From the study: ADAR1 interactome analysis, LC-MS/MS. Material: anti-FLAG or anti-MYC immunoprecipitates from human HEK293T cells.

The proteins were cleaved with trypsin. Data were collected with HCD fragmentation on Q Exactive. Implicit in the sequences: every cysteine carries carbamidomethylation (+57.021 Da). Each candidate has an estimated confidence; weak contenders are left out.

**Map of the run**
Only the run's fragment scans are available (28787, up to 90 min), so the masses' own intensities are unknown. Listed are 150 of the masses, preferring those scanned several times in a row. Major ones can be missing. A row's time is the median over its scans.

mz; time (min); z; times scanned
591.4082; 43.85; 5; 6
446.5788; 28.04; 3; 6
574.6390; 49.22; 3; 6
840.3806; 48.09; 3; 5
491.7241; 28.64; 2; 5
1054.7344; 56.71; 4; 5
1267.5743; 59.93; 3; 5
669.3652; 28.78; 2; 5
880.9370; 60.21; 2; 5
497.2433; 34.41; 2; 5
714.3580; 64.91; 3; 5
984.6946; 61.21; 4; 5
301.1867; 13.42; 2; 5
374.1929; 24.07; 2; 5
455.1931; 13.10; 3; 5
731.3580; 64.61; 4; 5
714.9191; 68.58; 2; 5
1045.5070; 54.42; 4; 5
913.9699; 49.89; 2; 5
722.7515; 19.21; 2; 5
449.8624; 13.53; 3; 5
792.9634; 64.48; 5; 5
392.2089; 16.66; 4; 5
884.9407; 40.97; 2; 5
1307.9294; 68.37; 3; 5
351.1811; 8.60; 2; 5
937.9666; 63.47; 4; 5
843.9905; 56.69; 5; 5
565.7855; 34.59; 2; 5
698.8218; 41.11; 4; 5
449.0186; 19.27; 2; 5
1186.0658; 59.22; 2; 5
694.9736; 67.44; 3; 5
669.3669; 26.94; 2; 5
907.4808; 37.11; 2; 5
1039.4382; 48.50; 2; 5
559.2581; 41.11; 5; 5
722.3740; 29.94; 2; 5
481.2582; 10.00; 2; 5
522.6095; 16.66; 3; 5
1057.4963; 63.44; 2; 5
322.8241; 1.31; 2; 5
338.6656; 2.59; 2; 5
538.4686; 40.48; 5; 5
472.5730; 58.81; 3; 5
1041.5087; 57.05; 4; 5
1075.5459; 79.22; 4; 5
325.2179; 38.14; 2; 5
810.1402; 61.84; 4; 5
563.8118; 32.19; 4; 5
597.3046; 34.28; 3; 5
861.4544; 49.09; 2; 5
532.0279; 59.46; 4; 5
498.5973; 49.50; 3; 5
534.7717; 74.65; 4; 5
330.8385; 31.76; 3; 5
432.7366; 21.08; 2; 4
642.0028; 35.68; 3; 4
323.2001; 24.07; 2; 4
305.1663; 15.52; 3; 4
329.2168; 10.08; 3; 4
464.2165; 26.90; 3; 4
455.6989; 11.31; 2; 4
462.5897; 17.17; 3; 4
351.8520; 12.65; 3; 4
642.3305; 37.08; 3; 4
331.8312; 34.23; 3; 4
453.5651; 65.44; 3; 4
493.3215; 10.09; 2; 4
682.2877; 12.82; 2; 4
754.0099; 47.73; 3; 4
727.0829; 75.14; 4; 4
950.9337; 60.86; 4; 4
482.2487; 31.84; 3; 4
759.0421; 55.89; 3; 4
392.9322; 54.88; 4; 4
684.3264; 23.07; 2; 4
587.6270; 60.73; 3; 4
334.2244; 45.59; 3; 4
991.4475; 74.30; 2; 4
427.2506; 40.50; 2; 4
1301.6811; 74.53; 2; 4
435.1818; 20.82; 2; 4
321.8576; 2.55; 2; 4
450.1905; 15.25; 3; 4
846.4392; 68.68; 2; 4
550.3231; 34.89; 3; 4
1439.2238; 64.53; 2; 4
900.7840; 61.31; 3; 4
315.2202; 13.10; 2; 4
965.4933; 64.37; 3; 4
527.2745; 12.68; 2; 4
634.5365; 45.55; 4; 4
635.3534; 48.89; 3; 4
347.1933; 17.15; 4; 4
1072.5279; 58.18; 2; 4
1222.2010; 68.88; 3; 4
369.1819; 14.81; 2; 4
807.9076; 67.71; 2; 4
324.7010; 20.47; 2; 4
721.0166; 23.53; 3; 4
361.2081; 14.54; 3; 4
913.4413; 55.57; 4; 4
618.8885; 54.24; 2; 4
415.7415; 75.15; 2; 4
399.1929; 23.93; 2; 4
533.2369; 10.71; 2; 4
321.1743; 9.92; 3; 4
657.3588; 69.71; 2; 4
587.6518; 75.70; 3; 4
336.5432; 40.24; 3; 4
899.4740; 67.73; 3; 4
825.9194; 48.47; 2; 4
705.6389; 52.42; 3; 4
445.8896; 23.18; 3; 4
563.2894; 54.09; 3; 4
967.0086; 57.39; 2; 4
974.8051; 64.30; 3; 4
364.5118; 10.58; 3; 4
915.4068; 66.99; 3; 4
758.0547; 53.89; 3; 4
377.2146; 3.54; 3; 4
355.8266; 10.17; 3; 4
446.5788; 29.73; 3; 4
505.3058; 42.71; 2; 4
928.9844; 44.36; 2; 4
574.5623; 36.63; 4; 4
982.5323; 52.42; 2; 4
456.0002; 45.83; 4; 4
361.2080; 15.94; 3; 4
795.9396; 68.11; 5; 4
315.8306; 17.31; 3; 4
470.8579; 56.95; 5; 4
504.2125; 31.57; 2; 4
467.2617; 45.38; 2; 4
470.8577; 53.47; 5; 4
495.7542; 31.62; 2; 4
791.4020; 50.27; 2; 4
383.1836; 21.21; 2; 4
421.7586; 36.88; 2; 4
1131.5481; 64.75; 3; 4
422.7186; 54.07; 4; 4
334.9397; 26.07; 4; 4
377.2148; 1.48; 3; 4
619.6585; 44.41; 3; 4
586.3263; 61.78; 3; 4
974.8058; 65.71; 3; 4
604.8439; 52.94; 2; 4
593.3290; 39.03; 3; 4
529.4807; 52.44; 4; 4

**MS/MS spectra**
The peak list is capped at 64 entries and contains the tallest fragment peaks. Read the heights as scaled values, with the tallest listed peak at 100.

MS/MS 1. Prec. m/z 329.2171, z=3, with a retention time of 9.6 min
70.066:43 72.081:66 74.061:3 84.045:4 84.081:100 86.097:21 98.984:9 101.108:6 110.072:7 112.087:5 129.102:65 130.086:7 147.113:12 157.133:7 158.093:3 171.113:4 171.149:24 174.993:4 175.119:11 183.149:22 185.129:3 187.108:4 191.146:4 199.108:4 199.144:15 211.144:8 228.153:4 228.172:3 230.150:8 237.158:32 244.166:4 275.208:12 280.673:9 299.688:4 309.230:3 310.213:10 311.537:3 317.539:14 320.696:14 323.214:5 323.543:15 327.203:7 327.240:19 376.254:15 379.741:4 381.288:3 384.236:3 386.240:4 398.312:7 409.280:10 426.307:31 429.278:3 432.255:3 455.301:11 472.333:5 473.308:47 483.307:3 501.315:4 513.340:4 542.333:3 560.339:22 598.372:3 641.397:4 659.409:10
Assignment: KVVVSPTKK
Confidence: 0.99
Other candidates: n/a
Assignments:
84.081: immonium K-NH3
72.081: immonium V
129.102: y1-H2O
473.308: y4
70.066: immonium P
237.158: y4++
426.307: b4
171.149: VV-CO internal
560.339: y5
327.240: b3
376.254: y3
323.543: precursor-NH3+++
199.144: VV internal
275.208: y2
147.113: y1
455.301: y4-H2O
659.409: y6
409.280: b4-NH3
310.213: b3-NH3
280.673: y5++
230.150: TK internal
211.144: b2-NH3
398.312: a4
327.203: PTK internal
130.086: y1-NH3
101.108: a1
323.214: precursor-H2O+++
379.741: y7++
641.397: y6-H2O
171.113: PT-CO internal
513.340: b5
228.153: y4-H2O++
187.108: VS internal
199.108: PT internal
74.061: y1++
429.278: y8++
542.333: y5-H2O
309.230: b3-H2O
228.172: b2

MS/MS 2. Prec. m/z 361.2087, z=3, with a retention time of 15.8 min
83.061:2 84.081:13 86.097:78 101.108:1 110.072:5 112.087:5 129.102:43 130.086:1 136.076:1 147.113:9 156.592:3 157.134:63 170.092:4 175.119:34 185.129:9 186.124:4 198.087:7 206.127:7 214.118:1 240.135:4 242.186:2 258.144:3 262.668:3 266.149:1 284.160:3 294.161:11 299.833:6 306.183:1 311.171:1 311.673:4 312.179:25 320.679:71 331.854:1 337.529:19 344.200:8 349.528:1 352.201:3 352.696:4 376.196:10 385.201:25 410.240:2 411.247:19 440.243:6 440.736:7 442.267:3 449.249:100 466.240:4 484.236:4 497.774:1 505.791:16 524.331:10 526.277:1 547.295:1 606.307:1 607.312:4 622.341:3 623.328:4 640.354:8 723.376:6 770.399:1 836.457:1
Assignment: ALKEPPRDR
Confidence: 0.99
Other candidates: n/a
Assignments:
449.249: y7++
86.097: immonium L/I
320.679: y5++
157.134: a2
175.119: y1
385.201: y6++
337.529: y8+++
505.791: y8++
84.081: immonium K-NH3
376.196: y6-H2O++
185.129: b2
640.354: y5
440.736: y7-NH3++
299.833: y7+++
440.243: y7-H2O++
112.087: immonium R-NH3
240.135: KE-H2O internal
466.240: PPRD internal
311.673: y5-H2O++
623.328: y5-NH3
442.267: b4
622.341: y5-H2O
258.144: KE internal
242.186: LK internal
526.277: y4-NH3
101.108: immonium K

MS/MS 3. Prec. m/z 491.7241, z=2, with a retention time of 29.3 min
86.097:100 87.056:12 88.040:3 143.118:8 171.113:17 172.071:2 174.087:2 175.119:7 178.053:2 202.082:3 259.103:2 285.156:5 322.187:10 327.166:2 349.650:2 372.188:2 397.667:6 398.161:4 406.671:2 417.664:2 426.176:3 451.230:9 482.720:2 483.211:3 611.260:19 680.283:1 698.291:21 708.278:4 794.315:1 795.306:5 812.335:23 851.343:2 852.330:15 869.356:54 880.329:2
Assignment: LGNSCEFR
Confidence: 0.99
Other candidates: n/a
Assignments:
86.097: immonium L/I
869.356: y7
812.335: y6
698.291: y5
611.260: y4
171.113: b2
852.330: y7-NH3
87.056: immonium N
322.187: y2
451.230: y3
143.118: a2
175.119: y1
397.667: y6-H2O++
795.306: y6-NH3
285.156: b3
398.161: y6-NH3++
483.211: precursor-NH3++
426.176: y7-H2O++
202.082: NS internal
482.720: precursor-H2O++
406.671: y6++
851.343: y7-H2O
372.188: b4
259.103: GNS internal
172.071: GN internal
174.087: NS-CO internal
349.650: y5++
680.283: y5-H2O

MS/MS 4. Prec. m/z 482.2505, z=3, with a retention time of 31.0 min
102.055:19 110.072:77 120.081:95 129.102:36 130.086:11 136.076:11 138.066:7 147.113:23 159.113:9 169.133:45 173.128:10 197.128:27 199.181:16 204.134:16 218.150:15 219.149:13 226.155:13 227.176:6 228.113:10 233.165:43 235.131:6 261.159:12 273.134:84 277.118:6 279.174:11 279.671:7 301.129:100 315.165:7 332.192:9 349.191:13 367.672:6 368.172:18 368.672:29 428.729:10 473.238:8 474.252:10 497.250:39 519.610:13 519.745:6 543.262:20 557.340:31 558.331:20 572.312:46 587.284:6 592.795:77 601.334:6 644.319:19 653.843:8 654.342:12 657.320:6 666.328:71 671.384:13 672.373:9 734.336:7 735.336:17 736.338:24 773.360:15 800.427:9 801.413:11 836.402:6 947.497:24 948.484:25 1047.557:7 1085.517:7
Assignment: IFVNDDRHVMAK
Confidence: 0.98
Other candidates: n/a
Assignments:
120.081: immonium F
110.072: immonium H
592.795: y10++
666.328: y11++
233.165: a2
129.102: y1-H2O
147.113: y1
543.262: y9++
218.150: y2
349.191: y3
261.159: b2
130.086: y1-NH3
428.729: y7++
1085.517: y9
657.320: y11-H2O++
Another precursor seems to contribute: HYPVFENPKQGK, charge 3, m/z 481.92; its peaks: y2 204.134, b2 301.129, y3 332.192, b4 497.250, y5 557.340, b5 644.319, y6 671.384, b6 773.360, y7 800.427, y8 947.497

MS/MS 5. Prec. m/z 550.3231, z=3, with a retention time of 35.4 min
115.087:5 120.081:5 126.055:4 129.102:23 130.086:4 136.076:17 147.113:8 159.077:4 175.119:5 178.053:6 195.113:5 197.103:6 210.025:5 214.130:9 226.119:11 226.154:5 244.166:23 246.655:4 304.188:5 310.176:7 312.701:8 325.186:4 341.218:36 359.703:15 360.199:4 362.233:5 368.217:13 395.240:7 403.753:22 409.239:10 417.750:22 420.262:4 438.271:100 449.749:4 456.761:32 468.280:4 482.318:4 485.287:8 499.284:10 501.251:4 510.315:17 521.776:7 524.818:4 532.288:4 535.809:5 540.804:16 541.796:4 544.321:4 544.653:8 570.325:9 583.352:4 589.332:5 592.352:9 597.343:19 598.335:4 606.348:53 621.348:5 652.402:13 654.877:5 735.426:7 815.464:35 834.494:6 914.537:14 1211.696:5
Assignment: GRPKAPQVYTIPPPK
Confidence: 0.99
Other candidates: n/a
Assignments:
438.271: y4
606.348: b11++
341.218: y3
815.464: y7
244.166: y2
129.102: y1-H2O
417.750: b8++
597.343: b11-H2O++
136.076: immonium Y
510.315: b5
540.804: b10-H2O++
359.703: b7-NH3++
914.537: y8
652.402: y6
368.217: b7++
226.119: PQ internal
499.284: b9++
409.239: b8-NH3++
570.325: y10++
214.130: b2
147.113: y1
735.426: b7
834.494: b8
197.103: b2-NH3
226.154: y2-H2O
304.188: b6++
195.113: PP internal
1211.696: b11
654.877: b12++
325.186: PQV internal
482.318: a5
246.655: b5-H2O++
544.321: precursor-H2O+++
420.262: y4-H2O
130.086: y1-NH3

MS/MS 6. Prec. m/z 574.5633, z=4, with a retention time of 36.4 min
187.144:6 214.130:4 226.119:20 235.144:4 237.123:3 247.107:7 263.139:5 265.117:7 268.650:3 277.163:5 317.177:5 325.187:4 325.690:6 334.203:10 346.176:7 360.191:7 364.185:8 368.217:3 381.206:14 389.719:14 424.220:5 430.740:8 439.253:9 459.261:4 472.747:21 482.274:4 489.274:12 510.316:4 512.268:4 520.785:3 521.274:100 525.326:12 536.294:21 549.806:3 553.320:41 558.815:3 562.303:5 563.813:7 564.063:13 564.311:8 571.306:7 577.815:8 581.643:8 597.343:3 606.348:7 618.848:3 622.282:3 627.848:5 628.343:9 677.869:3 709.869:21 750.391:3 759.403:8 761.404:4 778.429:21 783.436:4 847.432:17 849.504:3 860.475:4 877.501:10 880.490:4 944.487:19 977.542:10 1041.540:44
Assignment: GRPK(carb)APQVYTIPPPKEQM(ox)AK
Confidence: 0.65
Other candidates: (carb)-GRPKAPQVYTIPPPKEQM(ox)AK, probability 0.20; another sequence or form, probability 0.15
Assignments (first sequence):
521.274: y9++
1041.540: y9
553.320: b5
709.869: y12++
778.429: b7
472.747: y8++
536.294: b5-NH3
226.119: PQ internal
944.487: y8
847.432: y7
389.719: b7++
381.206: b10+++
489.274: y9-CH4SO++
525.326: a5
977.542: y9-CH4SO
877.501: b8
439.253: b8++
628.343: y11++
430.740: b8-NH3++
581.643: y15+++
364.185: VYT internal
759.403: y13++
577.815: y10++
247.107: YT-H2O internal
346.176: VYT-H2O internal
571.306: b10++
265.117: YT internal
325.690: b6++
317.177: b6-NH3++
627.848: b11++
277.163: b5++
562.303: b10-H2O++
424.220: y7++
263.139: VY internal
325.187: PQV internal
880.490: y8-CH4SO
783.436: y7-CH4SO
761.404: b7-NH3
860.475: b8-NH3
512.268: b9-NH3++
235.144: VY-CO internal
214.130: b2
677.869: y12-CH4SO++
622.282: y5
849.504: a8
237.123: YT-CO internal
520.785: b9++
618.848: b11-H2O++
268.650: b5-NH3++

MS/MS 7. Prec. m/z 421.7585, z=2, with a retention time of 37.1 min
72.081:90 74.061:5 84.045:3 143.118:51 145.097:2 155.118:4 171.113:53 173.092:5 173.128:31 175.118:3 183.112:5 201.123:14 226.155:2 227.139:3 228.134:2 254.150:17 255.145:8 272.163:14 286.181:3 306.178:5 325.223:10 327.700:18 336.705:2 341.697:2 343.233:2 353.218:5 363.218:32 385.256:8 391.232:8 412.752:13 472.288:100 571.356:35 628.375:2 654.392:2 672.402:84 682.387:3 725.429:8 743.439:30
Assignment: VATVSLPR
Confidence: 0.99
Other candidates: n/a
Assignments:
472.288: y4
72.081: immonium V
672.402: y6
171.113: b2
143.118: a2
363.218: y7-H2O++
173.128: TV-CO internal
743.439: y7
327.700: y6-H2O++
254.150: b3-H2O
201.123: TV internal
272.163: b3
412.752: precursor-H2O++
385.256: y3
255.145: y2-NH3
725.429: y7-H2O
353.218: b4-H2O
183.112: TV-H2O internal
74.061: immonium T
173.092: AT internal
175.118: y1
286.181: y5++
654.392: y6-H2O
336.705: y6++
228.134: y4-NH3++
145.097: AT-CO internal

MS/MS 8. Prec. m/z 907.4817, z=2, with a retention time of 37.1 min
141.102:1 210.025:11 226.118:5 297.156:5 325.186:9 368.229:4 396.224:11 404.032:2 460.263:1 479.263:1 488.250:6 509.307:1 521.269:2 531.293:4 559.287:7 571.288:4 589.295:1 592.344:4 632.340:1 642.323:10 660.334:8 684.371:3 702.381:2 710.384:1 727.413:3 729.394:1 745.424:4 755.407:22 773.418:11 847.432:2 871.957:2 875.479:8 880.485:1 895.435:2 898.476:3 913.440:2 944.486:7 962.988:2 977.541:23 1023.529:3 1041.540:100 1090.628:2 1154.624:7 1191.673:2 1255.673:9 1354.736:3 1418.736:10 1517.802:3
Assignment: APQVYTIPPPKEQM(ox)AK
Confidence: 0.99
Other candidates: n/a
Assignments:
1041.540: y9
977.541: y9-CH4SO
755.407: b7-H2O
396.224: b4
773.418: b7
642.323: b6-H2O
1418.736: y12
1255.673: y11
325.186: PQV internal
660.334: b6
875.479: precursor-CH4SO++
559.287: b5
1154.624: y10
944.486: y8
488.250: PQVY internal
297.156: b3
226.118: PQ internal
531.293: a5
745.424: a7
368.229: a4
1023.529: y9-H2O
898.476: precursor-H2O++
1354.736: y12-CH4SO
1517.802: y13
847.432: y7
871.957: y15++
1191.673: y11-CH4SO
521.269: y9++
702.381: PQVYTI internal
1090.628: y10-CH4SO
880.485: y8-CH4SO
589.295: PQVYT internal
632.340: a6
141.102: a2

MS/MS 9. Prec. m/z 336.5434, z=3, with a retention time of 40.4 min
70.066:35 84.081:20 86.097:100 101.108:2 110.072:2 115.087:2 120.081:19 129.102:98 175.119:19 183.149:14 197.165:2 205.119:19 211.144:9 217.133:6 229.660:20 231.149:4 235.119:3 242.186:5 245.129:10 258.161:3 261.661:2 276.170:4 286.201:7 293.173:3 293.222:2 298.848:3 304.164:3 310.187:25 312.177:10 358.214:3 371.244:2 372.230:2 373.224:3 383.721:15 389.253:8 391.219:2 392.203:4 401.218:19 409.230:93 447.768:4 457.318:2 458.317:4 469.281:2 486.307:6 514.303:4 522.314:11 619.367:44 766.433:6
Assignment: IKFPLPHR
Confidence: 0.99
Other candidates: n/a
Assignments:
86.097: immonium L/I
409.230: y3
619.367: y5
70.066: immonium P
310.187: y5++
84.081: immonium K-NH3
205.119: y3++
175.119: y1
120.081: immonium F
383.721: y6++
183.149: PL-CO internal
522.314: y4
312.177: y2
245.129: FP internal
211.144: PL internal
389.253: b3
486.307: b4
217.133: FP-CO internal
766.433: y6
242.186: b2
276.170: KF internal
447.768: y7++
392.203: y3-NH3
235.119: PH internal
298.848: y7+++
358.214: FPL internal
373.224: KFP internal
261.661: y4++
469.281: b4-NH3
371.244: b3-H2O
101.108: immonium K
391.219: y3-H2O
372.230: b3-NH3
110.072: immonium H

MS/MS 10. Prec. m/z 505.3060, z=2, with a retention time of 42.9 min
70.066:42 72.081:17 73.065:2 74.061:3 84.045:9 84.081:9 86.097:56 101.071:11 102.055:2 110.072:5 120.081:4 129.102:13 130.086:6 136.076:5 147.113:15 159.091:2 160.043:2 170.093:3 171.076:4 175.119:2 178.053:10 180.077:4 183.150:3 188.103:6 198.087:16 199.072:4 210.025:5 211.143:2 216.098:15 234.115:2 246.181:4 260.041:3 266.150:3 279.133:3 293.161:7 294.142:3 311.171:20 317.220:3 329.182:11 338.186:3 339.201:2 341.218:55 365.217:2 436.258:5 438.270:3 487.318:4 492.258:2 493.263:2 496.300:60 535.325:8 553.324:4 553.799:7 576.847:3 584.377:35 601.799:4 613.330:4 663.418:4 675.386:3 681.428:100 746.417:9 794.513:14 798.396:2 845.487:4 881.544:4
Assignment: QSLPPGLAVK
Confidence: 0.99
Other candidates: n/a
Assignments:
681.428: y7
496.300: precursor-H2O++
86.097: immonium L/I
341.218: y7++
70.066: immonium P
584.377: y6
311.171: b3-H2O
72.081: immonium V
198.087: b2-H2O
147.113: y1
216.098: b2
794.513: y8
129.102: y1-H2O
329.182: b3
101.071: a1
84.045: immonium Q-NH3
84.081: immonium K-NH3
746.417: b8-H2O
535.325: PPGLAV internal
188.103: a2
130.086: y1-NH3
436.258: PPGLA internal
246.181: y2
881.544: y9
845.487: b9-H2O
487.318: y5
199.072: b2-NH3
675.386: b7-H2O
317.220: y3
183.150: LP-CO internal
438.270: PGLAV internal
211.143: LP internal
339.201: PGLA internal
365.217: LPPG internal

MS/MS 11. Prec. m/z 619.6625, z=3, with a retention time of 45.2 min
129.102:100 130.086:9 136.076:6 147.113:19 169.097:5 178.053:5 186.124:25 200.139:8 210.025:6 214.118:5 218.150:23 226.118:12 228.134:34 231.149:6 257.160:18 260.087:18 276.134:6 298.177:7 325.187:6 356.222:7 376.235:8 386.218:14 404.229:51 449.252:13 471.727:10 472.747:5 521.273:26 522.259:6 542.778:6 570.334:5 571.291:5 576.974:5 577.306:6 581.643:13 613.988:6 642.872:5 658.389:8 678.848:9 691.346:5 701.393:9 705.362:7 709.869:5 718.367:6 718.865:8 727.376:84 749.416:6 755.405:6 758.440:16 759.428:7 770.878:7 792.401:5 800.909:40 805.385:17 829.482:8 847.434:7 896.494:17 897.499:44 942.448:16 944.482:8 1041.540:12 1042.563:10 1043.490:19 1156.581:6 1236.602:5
Assignment: AGKFPSLLTHNENMVAK
Confidence: 0.99
Other candidates: n/a
Assignments:
129.102: y1-H2O
727.376: y13++
404.229: b4
800.909: y14++
186.124: GK internal
218.150: y2
1043.490: y9
147.113: y1
257.160: b3
805.385: y7
942.448: y8
386.218: b4-H2O
471.727: y8++
701.393: b7
130.086: y1-NH3
678.848: y12++
718.865: y13-NH3++
200.139: y2-H2O
376.235: a4
847.434: b16-NH3++
705.362: b13++
298.177: PSL internal
770.878: b14++
577.306: y15+++ isotope
613.988: precursor-NH3+++
522.259: y9++
1156.581: y10
718.367: y13-H2O++
576.974: y15+++
571.291: b6-NH3
691.346: y6
792.401: y14-NH3++

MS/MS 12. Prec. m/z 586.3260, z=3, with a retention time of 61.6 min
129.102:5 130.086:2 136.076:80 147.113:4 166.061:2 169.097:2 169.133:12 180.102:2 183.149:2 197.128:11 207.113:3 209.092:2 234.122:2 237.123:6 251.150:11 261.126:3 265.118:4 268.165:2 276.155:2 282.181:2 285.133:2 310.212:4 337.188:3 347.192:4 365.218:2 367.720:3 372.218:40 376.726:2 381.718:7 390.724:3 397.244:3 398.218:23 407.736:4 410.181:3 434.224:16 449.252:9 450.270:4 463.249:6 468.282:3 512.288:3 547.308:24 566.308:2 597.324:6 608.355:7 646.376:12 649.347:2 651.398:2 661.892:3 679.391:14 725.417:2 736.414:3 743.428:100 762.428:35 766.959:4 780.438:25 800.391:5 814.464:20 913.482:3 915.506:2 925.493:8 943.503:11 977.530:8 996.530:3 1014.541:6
Assignment: IHFPLATYAPVISAEK
Confidence: 0.99
Other candidates: n/a
Assignments:
743.428: y7
136.076: immonium Y
372.218: y7++
762.428: b7-H2O
780.438: b7
547.308: y5
398.218: b3
814.464: y8
434.224: y4
679.391: b6
646.376: y6
169.133: PV-CO internal
943.503: b8
197.128: PV internal
251.150: b2
977.530: y9
925.493: b8-H2O
381.718: b7-H2O++
608.355: b5
1014.541: b9
237.123: TY-CO internal
463.249: b8-H2O++
597.324: PVISAE internal
129.102: y1-H2O
310.212: PVI internal
407.736: y8++
347.192: y3
265.118: TY internal
147.113: y1
468.282: PVISA internal
390.724: b7++
397.244: PVIS internal
996.530: b9-H2O
725.417: y7-H2O
282.181: PLA internal
651.398: a6
915.506: a8
285.133: HF internal
276.155: y2
566.308: y11-H2O++
130.086: y1-NH3
169.097: AP internal
268.165: APV internal

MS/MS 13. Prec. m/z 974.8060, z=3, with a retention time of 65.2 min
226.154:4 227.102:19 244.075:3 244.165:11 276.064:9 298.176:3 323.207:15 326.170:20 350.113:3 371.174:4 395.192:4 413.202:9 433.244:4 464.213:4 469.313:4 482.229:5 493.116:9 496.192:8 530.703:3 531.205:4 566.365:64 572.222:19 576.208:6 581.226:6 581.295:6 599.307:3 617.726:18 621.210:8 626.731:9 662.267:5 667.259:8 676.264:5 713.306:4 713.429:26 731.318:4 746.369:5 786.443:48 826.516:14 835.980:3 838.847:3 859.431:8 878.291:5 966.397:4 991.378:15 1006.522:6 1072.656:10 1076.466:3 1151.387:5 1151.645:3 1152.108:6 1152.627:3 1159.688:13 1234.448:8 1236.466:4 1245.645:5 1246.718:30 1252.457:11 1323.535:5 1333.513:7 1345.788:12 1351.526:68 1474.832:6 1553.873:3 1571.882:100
Assignment: DCGCKPCICTVPEVSSVFIFPPKPK
Confidence: 0.99
Other candidates: n/a
Assignments:
1571.882: y14
1351.526: b11
566.365: y5
786.443: y14++
1246.718: y11
713.429: y6
326.170: VPE internal
227.102: PE internal
617.726: b10-H2O++
991.378: b8
323.207: PPK internal
826.516: y7
1159.688: y10
1345.788: y12
244.165: y2
1252.457: b10
1072.656: y9
626.731: b10++
413.202: PEVS internal
493.116: b4
276.064: b2
621.210: b5
496.192: b8++
1234.448: b10-H2O
667.259: b11-H2O++
1333.513: b11-H2O
1474.832: y13
576.208: b9++
1323.535: a11
676.264: b11++
878.291: b7
731.318: PCICTV internal
531.205: PCIC internal
371.174: PCI internal
226.154: y2-H2O
469.313: y4
599.307: PEVSSV internal
838.847: b14++
298.176: TVP internal
835.980: y15++
1553.873: y14-H2O

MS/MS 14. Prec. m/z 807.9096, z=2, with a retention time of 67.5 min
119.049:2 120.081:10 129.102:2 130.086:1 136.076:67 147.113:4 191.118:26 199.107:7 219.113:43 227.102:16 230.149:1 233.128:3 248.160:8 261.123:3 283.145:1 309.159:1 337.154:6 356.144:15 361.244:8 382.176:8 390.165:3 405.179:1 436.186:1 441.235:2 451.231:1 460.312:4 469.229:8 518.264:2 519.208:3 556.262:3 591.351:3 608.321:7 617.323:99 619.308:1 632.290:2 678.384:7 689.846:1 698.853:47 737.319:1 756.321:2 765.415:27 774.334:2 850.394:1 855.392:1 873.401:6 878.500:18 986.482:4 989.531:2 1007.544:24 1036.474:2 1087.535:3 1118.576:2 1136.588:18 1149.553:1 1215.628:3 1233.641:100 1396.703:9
Assignment: AFYPEEISSMVLTK
Confidence: 0.99
Other candidates: n/a
Assignments:
1233.641: y11
617.323: y11++
136.076: immonium Y
698.853: y12++
219.113: b2
765.415: y7
191.118: a2
1007.544: y9
1136.588: y10
878.500: y8
227.102: PE internal
356.144: PEE internal
120.081: immonium F
1396.703: y12
248.160: y2
469.229: PEEI internal
361.244: y3
382.176: b3
678.384: y6
199.107: PE-CO internal
608.321: y11-H2O++
147.113: y1
460.312: y4
591.351: y5
390.165: YPE internal
1215.628: y11-H2O
261.123: YP internal
519.208: YPEE internal
233.128: YP-CO internal
556.262: PEEIS internal
129.102: y1-H2O
1118.576: y10-H2O
989.531: y9-H2O
405.179: SSMV internal
130.086: y1-NH3
737.319: b6
850.394: b7
230.149: y2-H2O
689.846: y12-H2O++

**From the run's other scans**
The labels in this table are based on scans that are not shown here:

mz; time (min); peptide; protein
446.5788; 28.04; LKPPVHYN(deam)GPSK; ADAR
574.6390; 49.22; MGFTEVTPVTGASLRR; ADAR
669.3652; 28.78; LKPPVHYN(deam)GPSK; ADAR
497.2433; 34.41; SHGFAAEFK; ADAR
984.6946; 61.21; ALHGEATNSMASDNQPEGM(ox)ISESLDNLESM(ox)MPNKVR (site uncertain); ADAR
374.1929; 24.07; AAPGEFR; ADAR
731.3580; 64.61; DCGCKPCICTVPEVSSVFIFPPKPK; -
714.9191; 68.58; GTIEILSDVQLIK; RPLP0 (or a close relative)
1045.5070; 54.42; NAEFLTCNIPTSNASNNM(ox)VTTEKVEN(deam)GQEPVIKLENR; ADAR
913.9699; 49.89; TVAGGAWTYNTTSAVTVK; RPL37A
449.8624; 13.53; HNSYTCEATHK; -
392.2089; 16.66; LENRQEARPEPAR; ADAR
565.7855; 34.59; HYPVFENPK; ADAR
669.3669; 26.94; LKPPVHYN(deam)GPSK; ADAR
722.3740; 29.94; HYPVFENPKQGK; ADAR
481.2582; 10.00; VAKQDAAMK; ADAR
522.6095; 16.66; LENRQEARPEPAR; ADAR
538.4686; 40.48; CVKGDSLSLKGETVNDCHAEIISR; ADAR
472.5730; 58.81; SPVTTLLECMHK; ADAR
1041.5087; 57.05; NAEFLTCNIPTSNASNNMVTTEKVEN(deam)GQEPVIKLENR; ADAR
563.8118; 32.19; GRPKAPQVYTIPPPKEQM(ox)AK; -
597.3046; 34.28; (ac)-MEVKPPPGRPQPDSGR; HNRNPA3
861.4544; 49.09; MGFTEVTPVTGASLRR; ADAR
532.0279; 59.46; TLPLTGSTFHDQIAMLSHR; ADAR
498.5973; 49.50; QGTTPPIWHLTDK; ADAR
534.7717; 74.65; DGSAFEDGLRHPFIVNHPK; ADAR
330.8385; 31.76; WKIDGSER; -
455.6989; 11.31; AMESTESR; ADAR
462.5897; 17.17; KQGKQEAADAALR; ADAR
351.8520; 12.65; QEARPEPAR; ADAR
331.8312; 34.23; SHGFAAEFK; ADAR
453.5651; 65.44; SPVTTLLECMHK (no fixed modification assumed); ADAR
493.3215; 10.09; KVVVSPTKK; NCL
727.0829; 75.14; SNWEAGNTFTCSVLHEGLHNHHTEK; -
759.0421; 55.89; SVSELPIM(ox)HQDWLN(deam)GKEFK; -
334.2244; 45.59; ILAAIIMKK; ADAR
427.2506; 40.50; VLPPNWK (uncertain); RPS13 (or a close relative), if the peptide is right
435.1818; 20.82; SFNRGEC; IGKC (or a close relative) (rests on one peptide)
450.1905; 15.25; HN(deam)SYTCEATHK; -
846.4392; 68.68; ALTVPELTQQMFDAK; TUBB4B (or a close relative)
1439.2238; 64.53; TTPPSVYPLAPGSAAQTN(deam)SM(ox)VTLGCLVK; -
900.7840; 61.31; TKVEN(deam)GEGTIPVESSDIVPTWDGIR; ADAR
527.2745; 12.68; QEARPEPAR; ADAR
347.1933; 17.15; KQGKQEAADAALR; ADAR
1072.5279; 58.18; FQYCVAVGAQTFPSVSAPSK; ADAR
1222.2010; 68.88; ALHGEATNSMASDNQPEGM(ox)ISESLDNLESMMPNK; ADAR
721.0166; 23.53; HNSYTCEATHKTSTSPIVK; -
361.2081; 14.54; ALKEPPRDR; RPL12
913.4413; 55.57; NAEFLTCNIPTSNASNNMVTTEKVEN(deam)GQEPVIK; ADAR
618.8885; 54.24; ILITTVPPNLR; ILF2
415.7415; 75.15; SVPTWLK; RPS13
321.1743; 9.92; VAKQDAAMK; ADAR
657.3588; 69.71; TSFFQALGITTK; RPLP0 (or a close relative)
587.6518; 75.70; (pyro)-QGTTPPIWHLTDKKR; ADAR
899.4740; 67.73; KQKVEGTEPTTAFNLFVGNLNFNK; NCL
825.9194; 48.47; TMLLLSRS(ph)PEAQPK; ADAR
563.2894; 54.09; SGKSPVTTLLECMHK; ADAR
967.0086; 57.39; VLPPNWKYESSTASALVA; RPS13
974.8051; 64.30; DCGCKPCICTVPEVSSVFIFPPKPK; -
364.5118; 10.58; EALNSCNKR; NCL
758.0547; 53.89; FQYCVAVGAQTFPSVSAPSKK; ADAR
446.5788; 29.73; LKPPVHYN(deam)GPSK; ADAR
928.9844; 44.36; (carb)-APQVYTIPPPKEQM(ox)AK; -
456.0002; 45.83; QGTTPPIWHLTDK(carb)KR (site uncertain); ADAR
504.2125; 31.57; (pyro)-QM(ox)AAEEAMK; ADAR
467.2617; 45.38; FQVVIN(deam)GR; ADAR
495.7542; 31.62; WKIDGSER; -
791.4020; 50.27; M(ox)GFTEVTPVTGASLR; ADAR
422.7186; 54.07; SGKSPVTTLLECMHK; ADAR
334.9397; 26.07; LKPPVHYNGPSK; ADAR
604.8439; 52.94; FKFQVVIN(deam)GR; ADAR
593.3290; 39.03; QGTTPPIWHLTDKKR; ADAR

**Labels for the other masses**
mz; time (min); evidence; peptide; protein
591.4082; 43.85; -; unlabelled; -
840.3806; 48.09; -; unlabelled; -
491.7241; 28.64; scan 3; LGNSCEFR; ADAR
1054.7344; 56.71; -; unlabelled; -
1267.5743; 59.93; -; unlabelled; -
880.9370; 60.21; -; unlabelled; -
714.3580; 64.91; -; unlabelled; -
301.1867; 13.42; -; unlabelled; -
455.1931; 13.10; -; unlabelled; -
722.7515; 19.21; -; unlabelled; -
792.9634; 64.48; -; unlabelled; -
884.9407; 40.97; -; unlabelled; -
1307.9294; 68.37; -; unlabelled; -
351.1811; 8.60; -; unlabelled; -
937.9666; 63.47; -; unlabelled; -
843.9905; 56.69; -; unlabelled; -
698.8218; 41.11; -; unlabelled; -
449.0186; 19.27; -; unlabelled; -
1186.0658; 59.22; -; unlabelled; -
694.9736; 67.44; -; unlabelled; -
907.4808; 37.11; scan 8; APQVYTIPPPKEQM(ox)AK; -
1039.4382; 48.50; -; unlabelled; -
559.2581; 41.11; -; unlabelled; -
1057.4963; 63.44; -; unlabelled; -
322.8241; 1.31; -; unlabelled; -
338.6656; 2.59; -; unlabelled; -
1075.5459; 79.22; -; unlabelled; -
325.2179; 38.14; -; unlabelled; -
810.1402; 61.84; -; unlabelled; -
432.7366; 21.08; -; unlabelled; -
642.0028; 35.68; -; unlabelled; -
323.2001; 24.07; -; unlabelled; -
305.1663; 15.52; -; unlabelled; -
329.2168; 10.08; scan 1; KVVVSPTKK; NCL
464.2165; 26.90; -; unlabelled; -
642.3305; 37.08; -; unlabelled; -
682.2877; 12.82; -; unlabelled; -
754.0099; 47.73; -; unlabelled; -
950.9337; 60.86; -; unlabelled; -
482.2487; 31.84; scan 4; IFVNDDRHVMAK; ILF3
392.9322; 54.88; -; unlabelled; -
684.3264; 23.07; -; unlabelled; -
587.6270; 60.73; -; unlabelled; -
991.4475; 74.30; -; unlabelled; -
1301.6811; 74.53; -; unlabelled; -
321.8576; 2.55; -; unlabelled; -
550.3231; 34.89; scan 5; GRPKAPQVYTIPPPK; -
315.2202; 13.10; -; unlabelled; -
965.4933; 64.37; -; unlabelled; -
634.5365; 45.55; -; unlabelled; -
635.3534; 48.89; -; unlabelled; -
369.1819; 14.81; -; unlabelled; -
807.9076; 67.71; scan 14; AFYPEEISSMVLTK; HSPA1A (or a close relative)
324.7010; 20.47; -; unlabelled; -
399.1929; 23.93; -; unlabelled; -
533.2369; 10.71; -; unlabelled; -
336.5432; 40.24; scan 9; IKFPLPHR; RPL18A
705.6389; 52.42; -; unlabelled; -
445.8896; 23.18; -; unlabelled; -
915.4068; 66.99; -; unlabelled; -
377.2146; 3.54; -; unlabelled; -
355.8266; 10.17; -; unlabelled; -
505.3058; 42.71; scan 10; QSLPPGLAVK; RPL38
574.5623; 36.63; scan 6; GRPK(carb)APQVYTIPPPKEQM(ox)AK (site uncertain); -
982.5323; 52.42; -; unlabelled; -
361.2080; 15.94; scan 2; ALKEPPRDR; RPL12
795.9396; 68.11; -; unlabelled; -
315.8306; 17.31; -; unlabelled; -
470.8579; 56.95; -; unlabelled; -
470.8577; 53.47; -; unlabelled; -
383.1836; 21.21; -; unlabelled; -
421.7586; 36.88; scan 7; VATVSLPR; Trypsin (P00761) of Sus scrofa, a contaminant
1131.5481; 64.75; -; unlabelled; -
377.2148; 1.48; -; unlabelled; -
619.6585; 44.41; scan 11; AGKFPSLLTHNENMVAK; RPL10A
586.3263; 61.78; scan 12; IHFPLATYAPVISAEK; TUBA1B (or a close relative)
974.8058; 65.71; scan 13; DCGCKPCICTVPEVSSVFIFPPKPK; -
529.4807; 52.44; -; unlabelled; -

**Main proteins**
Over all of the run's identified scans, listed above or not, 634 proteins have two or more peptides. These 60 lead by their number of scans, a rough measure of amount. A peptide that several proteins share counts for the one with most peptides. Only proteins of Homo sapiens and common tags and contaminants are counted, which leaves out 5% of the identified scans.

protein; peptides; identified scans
Double-stranded RNA-specific adenosine deaminase (ADAR, P55265); 291; 2163
Nucleolin (NCL, P19338); 82; 232
Heat shock 70 kDa protein 1A (HSPA1A, P0DMV8); 67; 191
Kinesin-like protein KIF11 (KIF11, P52732); 89; 159
E3 ubiquitin-protein ligase SMURF2 (SMURF2, Q9HAU4); 69; 159
Large ribosomal subunit protein uL4 (RPL4, P36578); 61; 134
Heat shock cognate 71 kDa protein (HSPA8, P11142); 46; 124
Heterogeneous nuclear ribonucleoprotein M (HNRNPM, P52272); 67; 123
Large ribosomal subunit protein uL3 (RPL3, P39023); 57; 122
Tubulin beta chain (TUBB, P07437); 40; 116
Interleukin enhancer-binding factor 3 (ILF3, Q12906); 49; 109
Keratin, type II cytoskeletal 1 (KRT1, P04264), a common contaminant; 53; 101
Large ribosomal subunit protein uL2 (RPL8, P62917); 36; 90
Large ribosomal subunit protein uL10 (RPLP0, P05388); 31; 88
Tubulin alpha-1B chain (TUBA1B, P68363) (or a close relative); 38; 87
Small ribosomal subunit protein eS1 (RPS3A, P61247); 45; 85
Large ribosomal subunit protein eL8 (RPL7A, P62424); 38; 85
Endoplasmic reticulum chaperone BiP (HSPA5, P11021); 43; 84
Protein arginine N-methyltransferase 5 (PRMT5, O14744); 41; 84
Stress-70 protein, mitochondrial (HSPA9, P38646); 39; 84
Small ribosomal subunit protein eS4, X isoform (RPS4X, P62701); 36; 81
Large ribosomal subunit protein eL6 (RPL6, Q02878); 33; 77
Large ribosomal subunit protein eL20 (RPL18A, Q02543); 27; 76
Large ribosomal subunit protein uL16 (RPL10, P27635); 26; 72
Insulin-like growth factor 2 mRNA-binding protein 1 (IGF2BP1, Q9NZI8); 40; 71
Probable ATP-dependent RNA helicase DDX5 (DDX5, P17844); 46; 68
Small ribosomal subunit protein uS3 (RPS3, P23396); 38; 67
Large ribosomal subunit protein uL5 (RPL11, P62913); 27; 67
Poly [ADP-ribose] polymerase 1 (PARP1, P09874); 49; 65
Large ribosomal subunit protein eL28 (RPL28, P46779); 27; 64
Nucleophosmin (NPM1, P06748); 24; 63
Keratin, type I cytoskeletal 9 (KRT9, P35527), a common contaminant; 32; 62
Large ribosomal subunit protein uL11 (RPL12, P30050); 18; 62
Large ribosomal subunit protein P2 (RPLP2, P05387); 16; 61
Small ribosomal subunit protein eS6 (RPS6, P62753); 25; 60
Large ribosomal subunit protein eL30 (RPL30, P62888); 16; 60
Large ribosomal subunit protein eL21 (RPL21, P46778); 26; 58
Elongation factor 1-alpha 1 (EEF1A1, P68104) (or a close relative); 28; 57
Large ribosomal subunit protein eL13 (RPL13, P26373); 27; 57
Small ribosomal subunit protein eS8 (RPS8, P62241); 30; 56
Small ribosomal subunit protein uS17 (RPS11, P62280); 27; 56
Large ribosomal subunit protein eL32 (RPL32, P62910); 17; 56
Small ribosomal subunit protein uS19 (RPS15, P62841); 11; 56
Keratin, type I cytoskeletal 10 (KRT10, P13645), a common contaminant; 33; 55
Histone H1.2 (H1-2, P16403); 19; 54
Small ribosomal subunit protein uS9 (RPS16, P62249); 19; 54
Methylosome protein WDR77 (WDR77, Q9BQA1); 16; 54
Large ribosomal subunit protein uL22 (RPL17, P18621); 29; 53
Nucleolar RNA helicase 2 (DDX21, Q9NR30); 40; 52
Small ribosomal subunit protein eS7 (RPS7, P62081); 31; 52
Large ribosomal subunit protein eL14 (RPL14, P50914); 16; 52
Heat shock protein 105 kDa (HSPH1, Q92598); 39; 51
Large ribosomal subunit protein uL30 (RPL7, P18124); 30; 51
Interleukin enhancer-binding factor 2 (ILF2, Q12905); 24; 51
Small ribosomal subunit protein eS19 (RPS19, P39019); 22; 51
Small ribosomal subunit protein uS15 (RPS13, P62277); 21; 51
Polyadenylate-binding protein 1 (PABPC1, P11940); 35; 50
Ribose-phosphate pyrophosphokinase 1 (PRPS1, P60891); 29; 50
Large ribosomal subunit protein eL18 (RPL18, Q07020); 22; 49
Large ribosomal subunit protein uL23 (RPL23A, P62750); 22; 48